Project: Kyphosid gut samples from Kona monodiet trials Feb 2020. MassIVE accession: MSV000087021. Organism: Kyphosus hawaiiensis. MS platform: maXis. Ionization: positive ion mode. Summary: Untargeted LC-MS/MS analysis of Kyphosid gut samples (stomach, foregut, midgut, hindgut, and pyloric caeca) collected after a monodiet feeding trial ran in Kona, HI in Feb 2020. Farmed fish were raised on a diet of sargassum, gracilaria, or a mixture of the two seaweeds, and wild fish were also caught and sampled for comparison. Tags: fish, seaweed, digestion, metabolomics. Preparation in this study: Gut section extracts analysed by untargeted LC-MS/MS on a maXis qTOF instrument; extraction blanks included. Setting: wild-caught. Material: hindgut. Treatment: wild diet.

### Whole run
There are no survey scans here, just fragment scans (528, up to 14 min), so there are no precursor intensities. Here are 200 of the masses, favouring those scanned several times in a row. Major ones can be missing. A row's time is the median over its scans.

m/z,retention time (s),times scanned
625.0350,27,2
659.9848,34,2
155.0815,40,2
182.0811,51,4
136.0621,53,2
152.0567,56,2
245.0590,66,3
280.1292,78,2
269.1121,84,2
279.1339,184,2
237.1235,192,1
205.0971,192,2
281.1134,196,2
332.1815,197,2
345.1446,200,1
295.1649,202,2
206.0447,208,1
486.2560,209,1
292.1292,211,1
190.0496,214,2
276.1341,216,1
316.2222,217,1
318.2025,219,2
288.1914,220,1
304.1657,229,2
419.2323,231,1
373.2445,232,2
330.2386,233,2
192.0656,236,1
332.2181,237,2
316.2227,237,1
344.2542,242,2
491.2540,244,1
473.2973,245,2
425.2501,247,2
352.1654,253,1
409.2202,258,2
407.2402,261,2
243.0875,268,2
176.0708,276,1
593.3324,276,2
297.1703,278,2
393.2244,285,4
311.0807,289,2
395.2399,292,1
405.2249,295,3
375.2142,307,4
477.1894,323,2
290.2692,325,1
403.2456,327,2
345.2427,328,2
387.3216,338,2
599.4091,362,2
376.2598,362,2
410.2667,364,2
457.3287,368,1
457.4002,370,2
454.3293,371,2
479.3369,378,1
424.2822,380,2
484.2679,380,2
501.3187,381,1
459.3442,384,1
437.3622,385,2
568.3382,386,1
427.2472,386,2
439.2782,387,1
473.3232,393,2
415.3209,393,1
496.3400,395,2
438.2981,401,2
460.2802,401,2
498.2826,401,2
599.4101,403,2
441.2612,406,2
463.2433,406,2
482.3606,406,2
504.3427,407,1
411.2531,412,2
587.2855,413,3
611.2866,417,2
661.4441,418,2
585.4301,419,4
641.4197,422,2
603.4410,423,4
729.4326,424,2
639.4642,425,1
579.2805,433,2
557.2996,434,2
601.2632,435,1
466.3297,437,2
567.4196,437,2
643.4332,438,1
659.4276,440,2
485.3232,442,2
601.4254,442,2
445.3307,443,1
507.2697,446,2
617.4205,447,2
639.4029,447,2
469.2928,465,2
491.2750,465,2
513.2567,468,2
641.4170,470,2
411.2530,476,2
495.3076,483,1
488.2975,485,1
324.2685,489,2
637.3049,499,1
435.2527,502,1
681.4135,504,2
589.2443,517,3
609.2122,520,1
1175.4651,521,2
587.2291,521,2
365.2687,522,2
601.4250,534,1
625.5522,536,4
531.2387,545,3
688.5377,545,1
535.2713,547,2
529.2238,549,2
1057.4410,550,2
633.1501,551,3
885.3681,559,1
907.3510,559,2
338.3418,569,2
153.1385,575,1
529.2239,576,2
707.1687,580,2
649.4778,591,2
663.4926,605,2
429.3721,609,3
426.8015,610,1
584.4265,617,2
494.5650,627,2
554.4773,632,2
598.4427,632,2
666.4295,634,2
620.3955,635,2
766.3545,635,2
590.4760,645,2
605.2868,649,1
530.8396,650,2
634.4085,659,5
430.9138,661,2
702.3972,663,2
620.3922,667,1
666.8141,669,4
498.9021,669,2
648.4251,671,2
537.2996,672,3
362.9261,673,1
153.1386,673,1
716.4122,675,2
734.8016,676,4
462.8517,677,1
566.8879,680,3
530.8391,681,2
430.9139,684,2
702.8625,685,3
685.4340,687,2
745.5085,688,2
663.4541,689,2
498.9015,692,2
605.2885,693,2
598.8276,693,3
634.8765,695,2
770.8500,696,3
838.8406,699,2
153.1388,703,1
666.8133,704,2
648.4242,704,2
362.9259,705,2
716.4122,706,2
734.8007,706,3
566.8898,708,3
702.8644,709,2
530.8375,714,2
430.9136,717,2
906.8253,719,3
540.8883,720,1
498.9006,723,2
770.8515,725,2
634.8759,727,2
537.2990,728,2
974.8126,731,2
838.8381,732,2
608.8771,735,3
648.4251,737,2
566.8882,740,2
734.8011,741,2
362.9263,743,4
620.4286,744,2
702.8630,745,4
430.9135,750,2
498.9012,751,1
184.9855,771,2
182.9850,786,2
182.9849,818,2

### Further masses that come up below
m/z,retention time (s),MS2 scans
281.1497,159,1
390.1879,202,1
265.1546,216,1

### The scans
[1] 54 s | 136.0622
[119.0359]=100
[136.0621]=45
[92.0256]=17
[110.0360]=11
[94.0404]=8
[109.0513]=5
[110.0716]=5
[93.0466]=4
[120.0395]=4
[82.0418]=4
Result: Neutral formula C5H5N5 ([M+H]+); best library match Adenine, SMILES Nc1ncnc2[nH]cnc12.
Peaks:
- 94.0404 = C4H4N3+ (CH2N2 lost)
- 109.0513 = C4H5N4+ (HCN lost)
- 119.0359 = C5H3N4+ (NH3 lost)
- 136.0621 = C5H6N5+ (precursor)

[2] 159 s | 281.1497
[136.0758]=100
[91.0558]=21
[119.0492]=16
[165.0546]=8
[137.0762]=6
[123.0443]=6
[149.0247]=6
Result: [M+H]+ of C14H20N2O4: Tyrosyl-Valine, CC(C)C(NC(=O)C(N)Cc1ccc(O)cc1)C(=O)O, or an isomer much like it. Confidence 0.98. Likely class: Carboxylic acids and derivatives.
Peaks:
- 119.0492 = C8H7O+
- 123.0443 = C7H7O2+
- 136.0758 = C8H10NO+
- 165.0546 = C9H9O3+

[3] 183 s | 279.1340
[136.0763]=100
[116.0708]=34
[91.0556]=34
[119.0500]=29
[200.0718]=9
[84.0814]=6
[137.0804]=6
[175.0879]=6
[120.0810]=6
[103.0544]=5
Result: [M+H]+ of C14H18N2O4: tyrosyl-proline, NC(Cc1ccc(O)cc1)C(=O)N1CCCC1C(=O)O, or an isomer much like it. Confidence 0.94. Likely class: Carboxylic acids and derivatives.
Peaks:
- 84.0814 = C5H10N+
- 103.0544 = C8H7+
- 116.0708 = C5H10NO2+
- 119.0500 = C8H7O+
- 120.0810 = C8H10N+
- 136.0763 = C8H10NO+
- 175.0879 = C10H11N2O+
- 200.0718 = C12H10NO2+

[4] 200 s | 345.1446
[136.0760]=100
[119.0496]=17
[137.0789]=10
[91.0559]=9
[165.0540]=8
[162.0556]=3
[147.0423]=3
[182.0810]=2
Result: Level 2: Tyr-Tyr | C18H20N2O5 | [M+H]+ | C(Cc1ccc(O)cc1)(NC(=O)C(N)Cc1ccc(O)cc1)C(=O)O.
Peaks:
- 119.0496 = C8H7O+
- 136.0760 = C8H10NO+ tyrosine immonium
- 162.0556 = C9H8NO2+
- 165.0540 = C9H9O3+ (*C(Cc1ccc(O)cc1)C(=O)O)
- 182.0810 = C9H12NO3+ (*NC(Cc1ccc(O)cc1)C(=O)O)

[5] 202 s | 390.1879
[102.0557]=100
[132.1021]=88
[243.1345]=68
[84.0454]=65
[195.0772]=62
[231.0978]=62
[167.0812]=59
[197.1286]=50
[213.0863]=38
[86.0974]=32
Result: [M+H]+ of C16H27N3O8; a weak lead is Glu-Glu-Ile, CCC(C)C(NC(=O)C(CCC(=O)O)NC(=O)C(N)CCC(=O)O)C(=O)O or something close to it. Confidence 0.52.
Peaks:
- 84.0454 = C4H6NO+
- 86.0974 = C5H12N+
- 102.0557 = C4H8NO2+
- 132.1021 = C6H14NO2+
- 167.0812 = C8H11N2O2+
- 195.0772 = C9H11N2O3+
- 197.1286 = C10H17N2O2+
- 231.0978 = C9H15N2O5+
- 243.1345 = C11H19N2O4+

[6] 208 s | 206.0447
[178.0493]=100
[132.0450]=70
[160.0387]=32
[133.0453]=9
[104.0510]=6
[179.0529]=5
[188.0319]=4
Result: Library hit: xanthurenic acid; C10H7NO4; [M+H]+; [nH]1c(C(=O)O)cc(=O)c2cccc(O)c12.
Peaks:
- 132.0450 = C8H6NO+ (C2H2O3 lost)
- 160.0387 = C9H6NO2+ (CH2O2 lost)
- 178.0493 = C9H8NO3+ (CO lost)

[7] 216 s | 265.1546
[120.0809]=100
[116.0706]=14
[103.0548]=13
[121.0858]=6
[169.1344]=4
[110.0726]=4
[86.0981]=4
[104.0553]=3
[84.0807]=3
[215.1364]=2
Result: [M+H]+ of C14H20N2O3; probably Phenylalanylvaline, CC(C)C(NC(=O)C(N)Cc1ccccc1)C(=O)O or a near isomer. Confidence 0.75.
Peaks:
- 103.0548 = C8H7+
- 116.0706 = C5H10NO2+
- 120.0809 = C8H10N+

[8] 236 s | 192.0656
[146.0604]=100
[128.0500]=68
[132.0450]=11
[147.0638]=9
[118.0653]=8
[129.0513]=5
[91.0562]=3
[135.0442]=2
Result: [M+H]+, C10H9NO3, O=C(O)CC1C(O)=Nc2ccccc21, (2-oxo-2,3-dihydro-1H-indol-3-yl)acetic acid [level 2] The spectrum does not separate it from 2-oxo-1,2,3,4-tetrahydroquinoline-4-carboxylic acid (O=C1CC(C(=O)O)c2ccccc2N1).
Peaks:
- 118.0653 = C8H8N+ (C2H2O3 lost)
- 128.0500 = C9H6N+ (CH2O2 + H2O lost)
- 132.0450 = C8H6NO+ (C2H4O2 lost)
- 146.0604 = C9H8NO+ (CH2O2 lost)

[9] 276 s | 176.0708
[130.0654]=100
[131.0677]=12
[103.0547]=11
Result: Likely Indole-3-acetic acid, O=C(O)Cc1c[nH]c2ccccc12 (C10H9NO2, [M+H]+). Confidence 0.71.
Chance of each structure for C10H9NO2 [M+H]+:
- Indole-3-acetic acid, O=C(O)Cc1c[nH]c2ccccc12 71%
- not listed 29%
Peaks:
- 103.0547 = C8H7+ (C2H3NO2 lost)
- 130.0654 = C9H8N+ indolylmethyl (quinolinium)

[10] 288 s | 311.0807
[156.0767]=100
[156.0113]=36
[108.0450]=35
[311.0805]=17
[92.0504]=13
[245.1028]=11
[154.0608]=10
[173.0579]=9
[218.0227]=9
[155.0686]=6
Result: Likely Sulfadimethoxine, COc1cc(NS(=O)(=O)c2ccc(N)cc2)nc(OC)n1 (C12H14N4O4S, [M+H]+). Confidence 0.79. Likely class: Benzene and substituted derivatives.
Chance of each structure for C12H14N4O4S [M+H]+:
- Sulfadimethoxine, COc1cc(NS(=O)(=O)c2ccc(N)cc2)nc(OC)n1 79%
- sulphamoprine, COc1cc(OC)nc(NS(=O)(=O)c2ccc(N)cc2)n1 9%
- Sulfadoxine, COc1ncnc(NS(=O)(=O)c2ccc(N)cc2)c1OC 5%
- not listed 7%
Peaks:
- 92.0504 = C6H6N+ (*c1ccc(N)cc1)
- 108.0450 = C6H6NO+
- 154.0608 = C6H8N3O2+ (*Nc1cc(OC)nc(OC)n1)
- 156.0113 = C6H6NO2S+ (*S(=O)(=O)c1ccc(N)cc1)
- 156.0767 = C6H10N3O2+ (*Nc1cc(OC)nc(OC)n1)
- 218.0227 = C6H8N3O4S+ (*S(=O)(=O)Nc1cc(OC)nc(OC)n1)
- 245.1028 = C12H13N4O2+ (H2O2S lost)
- 311.0805 = C12H15N4O4S+ (precursor)

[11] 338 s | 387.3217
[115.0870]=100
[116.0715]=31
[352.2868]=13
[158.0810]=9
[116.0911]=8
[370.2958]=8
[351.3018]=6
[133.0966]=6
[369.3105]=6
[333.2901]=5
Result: [M+H]+ of C21H42N2O4; a weak lead is 3-hydroxyhexadecanoyl ornithine, CCCCCCCCCCCCCC(O)CC(=O)NC(CCCN)C(=O)O or something close to it. Confidence 0.60.
Peaks:
- 115.0870 = C5H11N2O+
- 116.0715 = C5H10NO2+
- 133.0966 = C5H13N2O2+
- 158.0810 = C7H12NO3+
- 333.2901 = C21H37N2O+ (3 H2O lost)
- 351.3018 = C21H39N2O2+ (2 H2O lost)
- 369.3105 = C21H41N2O3+ (H2O lost)
- 370.2958 = C21H40NO4+ (NH3 lost)

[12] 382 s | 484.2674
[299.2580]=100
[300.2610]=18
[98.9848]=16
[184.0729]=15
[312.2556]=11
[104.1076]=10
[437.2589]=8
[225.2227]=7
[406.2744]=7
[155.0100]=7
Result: Tentatively the lipid LPS 15:0 (C21H42NO9P, [M+H]+). Confidence 0.59.
Peaks:
- 98.9848 = H4O4P+
- 104.1076 = C5H14NO+
- 155.0100 = C3H8O5P+
- 184.0729 = C5H15NO4P+
- 225.2227 = C15H29O+
- 299.2580 = C18H35O3+

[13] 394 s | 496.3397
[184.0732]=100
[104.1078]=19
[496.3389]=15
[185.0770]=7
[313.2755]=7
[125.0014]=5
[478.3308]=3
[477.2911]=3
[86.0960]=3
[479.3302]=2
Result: [M+H]+ of LPC 16:0, C24H50NO7P (rule-based lipid annotation).
Peaks:
- 104.1078 = C5H14NO+
- 184.0732 = C5H15NO4P+
- 496.3389 = C24H51NO7P+ (precursor)

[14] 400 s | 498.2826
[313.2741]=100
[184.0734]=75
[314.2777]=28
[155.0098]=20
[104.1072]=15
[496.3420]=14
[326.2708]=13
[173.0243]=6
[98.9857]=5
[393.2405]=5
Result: Tentatively the lipid LPS 16:0 (C22H44NO9P, [M+H]+). Confidence 0.68.
Peaks:
- 104.1072 = C5H14NO+
- 155.0098 = C3H8O5P+
- 184.0734 = C5H15NO4P+
- 313.2741 = C19H37O3+
- 326.2708 = C19H36NO3+
- 393.2405 = C19H38O6P+

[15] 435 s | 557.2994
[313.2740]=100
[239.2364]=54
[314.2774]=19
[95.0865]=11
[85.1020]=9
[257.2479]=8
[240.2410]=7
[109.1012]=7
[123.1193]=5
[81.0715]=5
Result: Tentatively the lipid SQMG 16:0 (C25H48O11S, [M+H]+). Confidence 0.66.
Peaks:
- 85.1020 = C6H13+
- 95.0865 = C7H11+
- 109.1012 = C8H13+
- 239.2364 = C16H31O+
- 257.2479 = C16H33O2+
- 313.2740 = C19H37O3+

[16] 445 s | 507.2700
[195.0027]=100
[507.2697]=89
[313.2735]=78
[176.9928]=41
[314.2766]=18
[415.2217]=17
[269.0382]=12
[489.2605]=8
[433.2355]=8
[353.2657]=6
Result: [M+Na]+ of LPG 16:0, C22H45O9P. Confidence 0.91.
Peaks:
- 176.9928 = C3H7NaO5P+
- 195.0027 = C3H9NaO6P+
- 313.2735 = C19H37O3+
- 353.2657 = C19H38NaO4+
- 415.2217 = C19H37NaO6P+ (C3H8O3 lost)
- 433.2355 = C21H38O7P+
- 489.2605 = C22H43NaO8P+ (H2O lost)
- 507.2697 = C22H45NaO9P+ (precursor)

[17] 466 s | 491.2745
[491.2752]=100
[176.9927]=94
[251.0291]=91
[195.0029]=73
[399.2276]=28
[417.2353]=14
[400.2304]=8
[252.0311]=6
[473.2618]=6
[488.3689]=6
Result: Tentatively the lipid LPG O-16:1 (C22H45O8P, [M+Na]+). Confidence 0.69.
Peaks:
- 176.9927 = C3H7NaO5P+
- 195.0029 = C3H9NaO6P+
- 251.0291 = C6H13NaO7P+
- 399.2276 = C19H37NaO5P+ (C3H8O3 lost)
- 491.2752 = C22H45NaO8P+ (precursor)

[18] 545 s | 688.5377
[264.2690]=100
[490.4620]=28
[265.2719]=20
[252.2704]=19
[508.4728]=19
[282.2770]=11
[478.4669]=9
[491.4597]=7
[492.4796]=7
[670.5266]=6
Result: Tentatively the lipid HexCer 32:1;O3 (C38H73NO9, [M+H]+). Confidence 0.67.
Peaks:
- 264.2690 = C18H34N+
- 490.4620 = C32H60NO2+
- 492.4796 = C32H62NO2+
- 508.4728 = C32H62NO3+
- 670.5266 = C38H72NO8+ (H2O lost)

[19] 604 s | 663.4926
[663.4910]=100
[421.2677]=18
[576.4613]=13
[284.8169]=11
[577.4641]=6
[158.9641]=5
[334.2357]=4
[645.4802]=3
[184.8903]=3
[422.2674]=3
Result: [M+Na]+ of C36H68N2O7; a weak lead is NAGlySer 15:0/16:0, CCCCCCCCCCCCCCC(=O)OC(CCCCCCCC)CCCCCCC(=O)NCC(=O)NC(CO)C(=O)O or something close to it. Another ion of the same compound would help confirm this. Confidence 0.68.
Peaks:
- 334.2357 = C18H33NNaO3+
- 421.2677 = C21H38N2NaO5+
- 645.4802 = C36H66N2NaO6+ (H2O lost)
- 663.4910 = C36H68N2NaO7+ (precursor)

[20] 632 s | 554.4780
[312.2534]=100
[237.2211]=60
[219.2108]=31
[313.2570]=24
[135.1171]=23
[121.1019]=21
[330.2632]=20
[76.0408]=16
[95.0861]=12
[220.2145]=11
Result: [M+H]+ of C33H63NO5; a weak lead is CC(C)CCCCCCCCCCCC(=O)OC(CCCCCCCCCCC(C)C)CC(=O)NCC(=O)O or something close to it. Confidence 0.52.
Chance of each structure for C33H63NO5 [M+H]+:
- CC(C)CCCCCCCCCCCC(=O)OC(CCCCCCCCCCC(C)C)CC(=O)NCC(=O)O 11%
- Topostin B-553, CCCCCCCCCCCCCC(CC(=O)NCC(=O)O)OC(=O)CCCCCCCCCCCC(C)C 8%
- not listed 81%
Peaks:
- 95.0861 = C7H11+
- 121.1019 = C9H13+
- 135.1171 = C10H15+
- 219.2108 = C16H27+
- 237.2211 = C16H29O+
- 312.2534 = C18H34NO3+

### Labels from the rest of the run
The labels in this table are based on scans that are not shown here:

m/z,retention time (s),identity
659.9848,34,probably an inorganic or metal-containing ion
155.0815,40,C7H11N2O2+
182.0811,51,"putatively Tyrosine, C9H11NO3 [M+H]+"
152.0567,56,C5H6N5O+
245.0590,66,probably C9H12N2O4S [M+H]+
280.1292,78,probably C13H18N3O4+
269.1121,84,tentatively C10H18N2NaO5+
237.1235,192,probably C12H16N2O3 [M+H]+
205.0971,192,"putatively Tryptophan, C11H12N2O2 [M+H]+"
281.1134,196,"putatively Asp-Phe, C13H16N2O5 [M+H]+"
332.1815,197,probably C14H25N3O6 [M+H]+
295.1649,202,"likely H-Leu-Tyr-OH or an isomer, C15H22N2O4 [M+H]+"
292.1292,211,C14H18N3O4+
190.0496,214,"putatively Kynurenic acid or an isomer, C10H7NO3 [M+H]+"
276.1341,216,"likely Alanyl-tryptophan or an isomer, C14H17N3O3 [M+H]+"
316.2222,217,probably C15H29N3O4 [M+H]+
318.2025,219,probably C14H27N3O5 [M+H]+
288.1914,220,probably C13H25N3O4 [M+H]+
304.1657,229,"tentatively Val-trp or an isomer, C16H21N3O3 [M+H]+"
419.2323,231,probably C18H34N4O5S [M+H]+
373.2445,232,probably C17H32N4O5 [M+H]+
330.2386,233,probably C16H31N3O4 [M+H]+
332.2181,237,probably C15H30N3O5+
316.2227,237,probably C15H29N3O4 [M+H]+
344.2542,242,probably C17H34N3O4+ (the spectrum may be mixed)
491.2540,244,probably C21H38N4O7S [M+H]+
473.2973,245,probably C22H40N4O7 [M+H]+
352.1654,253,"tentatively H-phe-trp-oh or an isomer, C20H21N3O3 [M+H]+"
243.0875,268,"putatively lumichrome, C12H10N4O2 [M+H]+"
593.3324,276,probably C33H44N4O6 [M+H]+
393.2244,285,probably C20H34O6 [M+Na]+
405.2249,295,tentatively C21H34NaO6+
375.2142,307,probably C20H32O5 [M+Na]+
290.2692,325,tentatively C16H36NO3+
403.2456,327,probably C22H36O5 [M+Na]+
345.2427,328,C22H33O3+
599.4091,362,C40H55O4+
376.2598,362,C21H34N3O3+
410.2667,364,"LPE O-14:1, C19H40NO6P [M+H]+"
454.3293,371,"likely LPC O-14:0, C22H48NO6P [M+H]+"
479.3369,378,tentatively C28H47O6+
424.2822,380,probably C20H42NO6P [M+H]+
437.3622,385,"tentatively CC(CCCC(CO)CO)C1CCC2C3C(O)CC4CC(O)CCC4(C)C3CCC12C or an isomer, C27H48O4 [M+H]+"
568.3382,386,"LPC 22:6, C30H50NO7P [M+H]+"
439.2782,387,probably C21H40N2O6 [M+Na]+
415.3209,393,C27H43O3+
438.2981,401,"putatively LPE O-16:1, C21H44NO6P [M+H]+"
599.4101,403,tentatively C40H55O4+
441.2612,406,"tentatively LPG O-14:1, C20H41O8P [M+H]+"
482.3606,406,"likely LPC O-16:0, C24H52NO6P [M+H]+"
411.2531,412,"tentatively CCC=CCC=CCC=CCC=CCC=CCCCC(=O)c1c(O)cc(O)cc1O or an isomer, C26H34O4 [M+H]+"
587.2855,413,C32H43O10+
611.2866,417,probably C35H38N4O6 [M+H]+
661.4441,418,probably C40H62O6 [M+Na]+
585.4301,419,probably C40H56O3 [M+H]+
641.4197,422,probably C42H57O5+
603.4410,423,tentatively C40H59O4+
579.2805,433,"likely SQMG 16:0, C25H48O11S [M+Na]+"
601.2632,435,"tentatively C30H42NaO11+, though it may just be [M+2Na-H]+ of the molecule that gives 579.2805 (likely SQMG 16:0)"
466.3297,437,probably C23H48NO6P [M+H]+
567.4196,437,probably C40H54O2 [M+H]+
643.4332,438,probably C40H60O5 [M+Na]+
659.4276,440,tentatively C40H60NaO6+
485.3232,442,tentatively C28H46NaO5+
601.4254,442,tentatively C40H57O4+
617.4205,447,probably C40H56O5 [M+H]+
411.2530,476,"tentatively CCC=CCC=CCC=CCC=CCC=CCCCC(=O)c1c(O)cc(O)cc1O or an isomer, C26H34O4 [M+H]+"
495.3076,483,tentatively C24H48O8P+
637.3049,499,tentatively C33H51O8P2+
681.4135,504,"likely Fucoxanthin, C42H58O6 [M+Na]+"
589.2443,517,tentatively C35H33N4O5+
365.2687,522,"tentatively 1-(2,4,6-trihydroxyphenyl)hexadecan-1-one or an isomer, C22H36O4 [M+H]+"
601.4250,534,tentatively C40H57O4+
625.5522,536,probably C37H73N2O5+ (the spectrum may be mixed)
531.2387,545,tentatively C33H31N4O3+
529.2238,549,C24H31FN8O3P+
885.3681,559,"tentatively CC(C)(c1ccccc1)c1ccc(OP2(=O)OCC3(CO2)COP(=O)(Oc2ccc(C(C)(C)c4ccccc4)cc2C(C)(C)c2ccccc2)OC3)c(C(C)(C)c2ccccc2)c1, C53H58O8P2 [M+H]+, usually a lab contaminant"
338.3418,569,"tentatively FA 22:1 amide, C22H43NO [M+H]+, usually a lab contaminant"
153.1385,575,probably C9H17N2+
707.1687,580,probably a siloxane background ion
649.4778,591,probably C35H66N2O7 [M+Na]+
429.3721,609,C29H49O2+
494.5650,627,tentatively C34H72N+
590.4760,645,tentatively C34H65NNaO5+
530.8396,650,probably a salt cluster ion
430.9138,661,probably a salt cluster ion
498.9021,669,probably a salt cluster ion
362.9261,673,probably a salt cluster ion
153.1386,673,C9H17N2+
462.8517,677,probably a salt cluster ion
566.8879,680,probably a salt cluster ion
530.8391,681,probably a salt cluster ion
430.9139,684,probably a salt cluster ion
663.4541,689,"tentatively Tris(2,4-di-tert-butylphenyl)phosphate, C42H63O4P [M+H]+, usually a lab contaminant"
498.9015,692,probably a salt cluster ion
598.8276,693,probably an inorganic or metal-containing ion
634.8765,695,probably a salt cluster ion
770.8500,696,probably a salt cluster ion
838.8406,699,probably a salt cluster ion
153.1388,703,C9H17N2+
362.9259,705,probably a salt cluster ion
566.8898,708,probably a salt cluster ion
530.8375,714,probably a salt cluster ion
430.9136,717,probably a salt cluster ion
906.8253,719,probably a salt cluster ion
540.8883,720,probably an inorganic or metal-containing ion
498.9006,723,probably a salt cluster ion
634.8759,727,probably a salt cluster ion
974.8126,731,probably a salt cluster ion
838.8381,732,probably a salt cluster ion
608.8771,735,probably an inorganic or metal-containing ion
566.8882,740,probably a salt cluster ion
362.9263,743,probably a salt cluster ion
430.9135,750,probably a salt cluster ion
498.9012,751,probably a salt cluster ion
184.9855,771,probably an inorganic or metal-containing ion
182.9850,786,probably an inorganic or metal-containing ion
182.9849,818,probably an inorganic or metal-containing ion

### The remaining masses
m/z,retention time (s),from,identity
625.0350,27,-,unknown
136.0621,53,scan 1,"putatively Adenine, C5H5N5 [M+H]+"
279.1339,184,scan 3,"tyrosyl-proline or an isomer, C14H18N2O4 [M+H]+"
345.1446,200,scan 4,"putatively Tyr-Tyr, C18H20N2O5 [M+H]+"
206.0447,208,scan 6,"putatively xanthurenic acid, C10H7NO4 [M+H]+"
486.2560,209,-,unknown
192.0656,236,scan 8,"putatively (2-oxo-2,3-dihydro-1H-indol-3-yl)acetic acid or an isomer, C10H9NO3 [M+H]+"
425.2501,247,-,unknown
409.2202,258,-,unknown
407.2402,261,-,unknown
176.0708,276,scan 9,"likely Indole-3-acetic acid, C10H9NO2 [M+H]+"
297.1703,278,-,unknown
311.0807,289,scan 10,"likely Sulfadimethoxine, C12H14N4O4S [M+H]+, often an added standard"
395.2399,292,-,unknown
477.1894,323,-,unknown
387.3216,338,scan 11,"tentatively 3-hydroxyhexadecanoyl ornithine or an isomer, C21H42N2O4 [M+H]+"
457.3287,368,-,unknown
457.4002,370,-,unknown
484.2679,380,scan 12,"tentatively LPS 15:0, C21H42NO9P [M+H]+"
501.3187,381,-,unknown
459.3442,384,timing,probably [M+Na]+ of the molecule that gives 437.3622 (C27H48O4)
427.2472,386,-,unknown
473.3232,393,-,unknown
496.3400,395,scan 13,"LPC 16:0, C24H50NO7P [M+H]+"
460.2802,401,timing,probably [M+Na]+ of the molecule that gives 438.2981 (putatively LPE O-16:1)
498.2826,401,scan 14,"tentatively LPS 16:0, C22H44NO9P [M+H]+"
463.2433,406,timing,probably [M+Na]+ of the molecule that gives 441.2612 (tentatively LPG O-14:1)
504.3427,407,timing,probably [M+Na]+ of the molecule that gives 482.3606 (likely LPC O-16:0)
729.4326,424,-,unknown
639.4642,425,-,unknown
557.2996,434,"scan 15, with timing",probably [M+H]+ of the molecule that gives 579.2805 (likely SQMG 16:0)
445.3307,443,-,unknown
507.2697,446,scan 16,"LPG 16:0, C22H45O9P [M+Na]+"
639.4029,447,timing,probably [M+Na]+ of the molecule that gives 617.4205 (C40H56O5)
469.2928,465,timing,probably [M+H]+ of the molecule that gives 491.2750 (tentatively LPG O-16:1)
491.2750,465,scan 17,"tentatively LPG O-16:1, C22H45O8P [M+Na]+"
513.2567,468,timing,probably [M+2Na-H]+ of the molecule that gives 491.2750 (tentatively LPG O-16:1)
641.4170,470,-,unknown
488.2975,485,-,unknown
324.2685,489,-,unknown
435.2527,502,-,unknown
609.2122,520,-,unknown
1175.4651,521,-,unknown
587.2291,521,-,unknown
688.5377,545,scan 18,"tentatively HexCer 32:1;O3, C38H73NO9 [M+H]+"
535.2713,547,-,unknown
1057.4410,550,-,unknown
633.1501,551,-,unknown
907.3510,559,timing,"probably [M+Na]+ of the molecule that gives 885.3681 (C53H58O8P2), usually a lab contaminant"
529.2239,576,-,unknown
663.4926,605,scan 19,"tentatively NAGlySer 15:0/16:0 or an isomer, C36H68N2O7 [M+Na]+"
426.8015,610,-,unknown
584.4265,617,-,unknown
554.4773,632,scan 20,"tentatively CC(C)CCCCCCCCCCCC(=O)OC(CCCCCCCCCCC(C)C)CC(=O)NCC(=O)O or an isomer, C33H63NO5 [M+H]+"
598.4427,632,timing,probably [M+2Na-H]+ of the molecule that gives 554.4773 (C33H63NO5)
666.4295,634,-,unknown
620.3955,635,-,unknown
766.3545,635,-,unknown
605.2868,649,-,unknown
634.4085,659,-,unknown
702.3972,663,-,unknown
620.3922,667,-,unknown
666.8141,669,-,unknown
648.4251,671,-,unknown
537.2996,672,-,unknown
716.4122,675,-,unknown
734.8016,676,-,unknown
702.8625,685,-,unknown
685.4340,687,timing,"probably [M+Na]+ of the molecule that gives 663.4541 (tentatively Tris(2,4-di-tert-butylphenyl)phosphate), usually a lab contaminant"
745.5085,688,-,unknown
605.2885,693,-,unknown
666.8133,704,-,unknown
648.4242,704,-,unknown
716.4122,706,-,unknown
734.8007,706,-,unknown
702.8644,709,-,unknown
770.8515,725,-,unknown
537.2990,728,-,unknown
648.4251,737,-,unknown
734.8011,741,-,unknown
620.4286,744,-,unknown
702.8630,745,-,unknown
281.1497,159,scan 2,"Tyrosyl-Valine or an isomer, C14H20N2O4 [M+H]+"
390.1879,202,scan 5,"tentatively Glu-Glu-Ile or an isomer, C16H27N3O8 [M+H]+"
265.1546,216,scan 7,"likely Phenylalanylvaline or an isomer, C14H20N2O3 [M+H]+"

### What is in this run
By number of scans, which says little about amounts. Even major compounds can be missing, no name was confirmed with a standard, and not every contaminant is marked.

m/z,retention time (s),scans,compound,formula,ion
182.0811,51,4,putatively Tyrosine,C9H11NO3,[M+H]+
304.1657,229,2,tentatively Val-trp or an isomer,C16H21N3O3,[M+H]+
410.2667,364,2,LPE O-14:1,C19H40NO6P,[M+H]+
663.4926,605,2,tentatively NAGlySer 15:0/16:0 or an isomer,C36H68N2O7,[M+Na]+
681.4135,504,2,likely Fucoxanthin,C42H58O6,[M+Na]+
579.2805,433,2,likely SQMG 16:0,C25H48O11S,[M+Na]+
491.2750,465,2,tentatively LPG O-16:1,C22H45O8P,[M+Na]+
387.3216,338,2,tentatively 3-hydroxyhexadecanoyl ornithine or an isomer,C21H42N2O4,[M+H]+
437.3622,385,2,tentatively CC(CCCC(CO)CO)C1CCC2C3C(O)CC4CC(O)CCC4(C)C3CCC12C or an isomer,C27H48O4,[M+H]+
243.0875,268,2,putatively lumichrome,C12H10N4O2,[M+H]+
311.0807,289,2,"likely Sulfadimethoxine, often an added standard",C12H14N4O4S,[M+H]+
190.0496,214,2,putatively Kynurenic acid or an isomer,C10H7NO3,[M+H]+
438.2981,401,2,putatively LPE O-16:1,C21H44NO6P,[M+H]+
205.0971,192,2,putatively Tryptophan,C11H12N2O2,[M+H]+
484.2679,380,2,tentatively LPS 15:0,C21H42NO9P,[M+H]+
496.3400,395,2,LPC 16:0,C24H50NO7P,[M+H]+
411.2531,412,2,tentatively CCC=CCC=CCC=CCC=CCC=CCCCC(=O)c1c(O)cc(O)cc1O or an isomer,C26H34O4,[M+H]+
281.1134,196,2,putatively Asp-Phe,C13H16N2O5,[M+H]+
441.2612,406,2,tentatively LPG O-14:1,C20H41O8P,[M+H]+
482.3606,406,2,likely LPC O-16:0,C24H52NO6P,[M+H]+
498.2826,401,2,tentatively LPS 16:0,C22H44NO9P,[M+H]+
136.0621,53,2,putatively Adenine,C5H5N5,[M+H]+
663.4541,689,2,"tentatively Tris(2,4-di-tert-butylphenyl)phosphate, usually a lab contaminant",C42H63O4P,[M+H]+
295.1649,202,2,likely H-Leu-Tyr-OH or an isomer,C15H22N2O4,[M+H]+
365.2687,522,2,"tentatively 1-(2,4,6-trihydroxyphenyl)hexadecan-1-one or an isomer",C22H36O4,[M+H]+
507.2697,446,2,LPG 16:0,C22H45O9P,[M+Na]+
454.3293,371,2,likely LPC O-14:0,C22H48NO6P,[M+H]+
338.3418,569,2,"tentatively FA 22:1 amide, usually a lab contaminant",C22H43NO,[M+H]+
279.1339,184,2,tyrosyl-proline or an isomer,C14H18N2O4,[M+H]+
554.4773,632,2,tentatively CC(C)CCCCCCCCCCCC(=O)OC(CCCCCCCCCCC(C)C)CC(=O)NCC(=O)O or an isomer,C33H63NO5,[M+H]+
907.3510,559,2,"tentatively CC(C)(c1ccccc1)c1ccc(OP2(=O)OCC3(CO2)COP(=O)(Oc2ccc(C(C)(C)c4ccccc4)cc2C(C)(C)c2ccccc2)OC3)c(C(C)(C)c2ccccc2)c1, usually a lab contaminant",C53H58O8P2,probably [M+Na]+
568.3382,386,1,LPC 22:6,C30H50NO7P,[M+H]+
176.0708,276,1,likely Indole-3-acetic acid,C10H9NO2,[M+H]+
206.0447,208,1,putatively xanthurenic acid,C10H7NO4,[M+H]+
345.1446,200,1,putatively Tyr-Tyr,C18H20N2O5,[M+H]+
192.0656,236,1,"putatively (2-oxo-2,3-dihydro-1H-indol-3-yl)acetic acid or an isomer",C10H9NO3,[M+H]+
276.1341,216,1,likely Alanyl-tryptophan or an isomer,C14H17N3O3,[M+H]+
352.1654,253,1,tentatively H-phe-trp-oh or an isomer,C20H21N3O3,[M+H]+
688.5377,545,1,tentatively HexCer 32:1;O3,C38H73NO9,[M+H]+
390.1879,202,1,tentatively Glu-Glu-Ile or an isomer,C16H27N3O8,[M+H]+
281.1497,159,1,Tyrosyl-Valine or an isomer,C14H20N2O4,[M+H]+
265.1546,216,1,likely Phenylalanylvaline or an isomer,C14H20N2O3,[M+H]+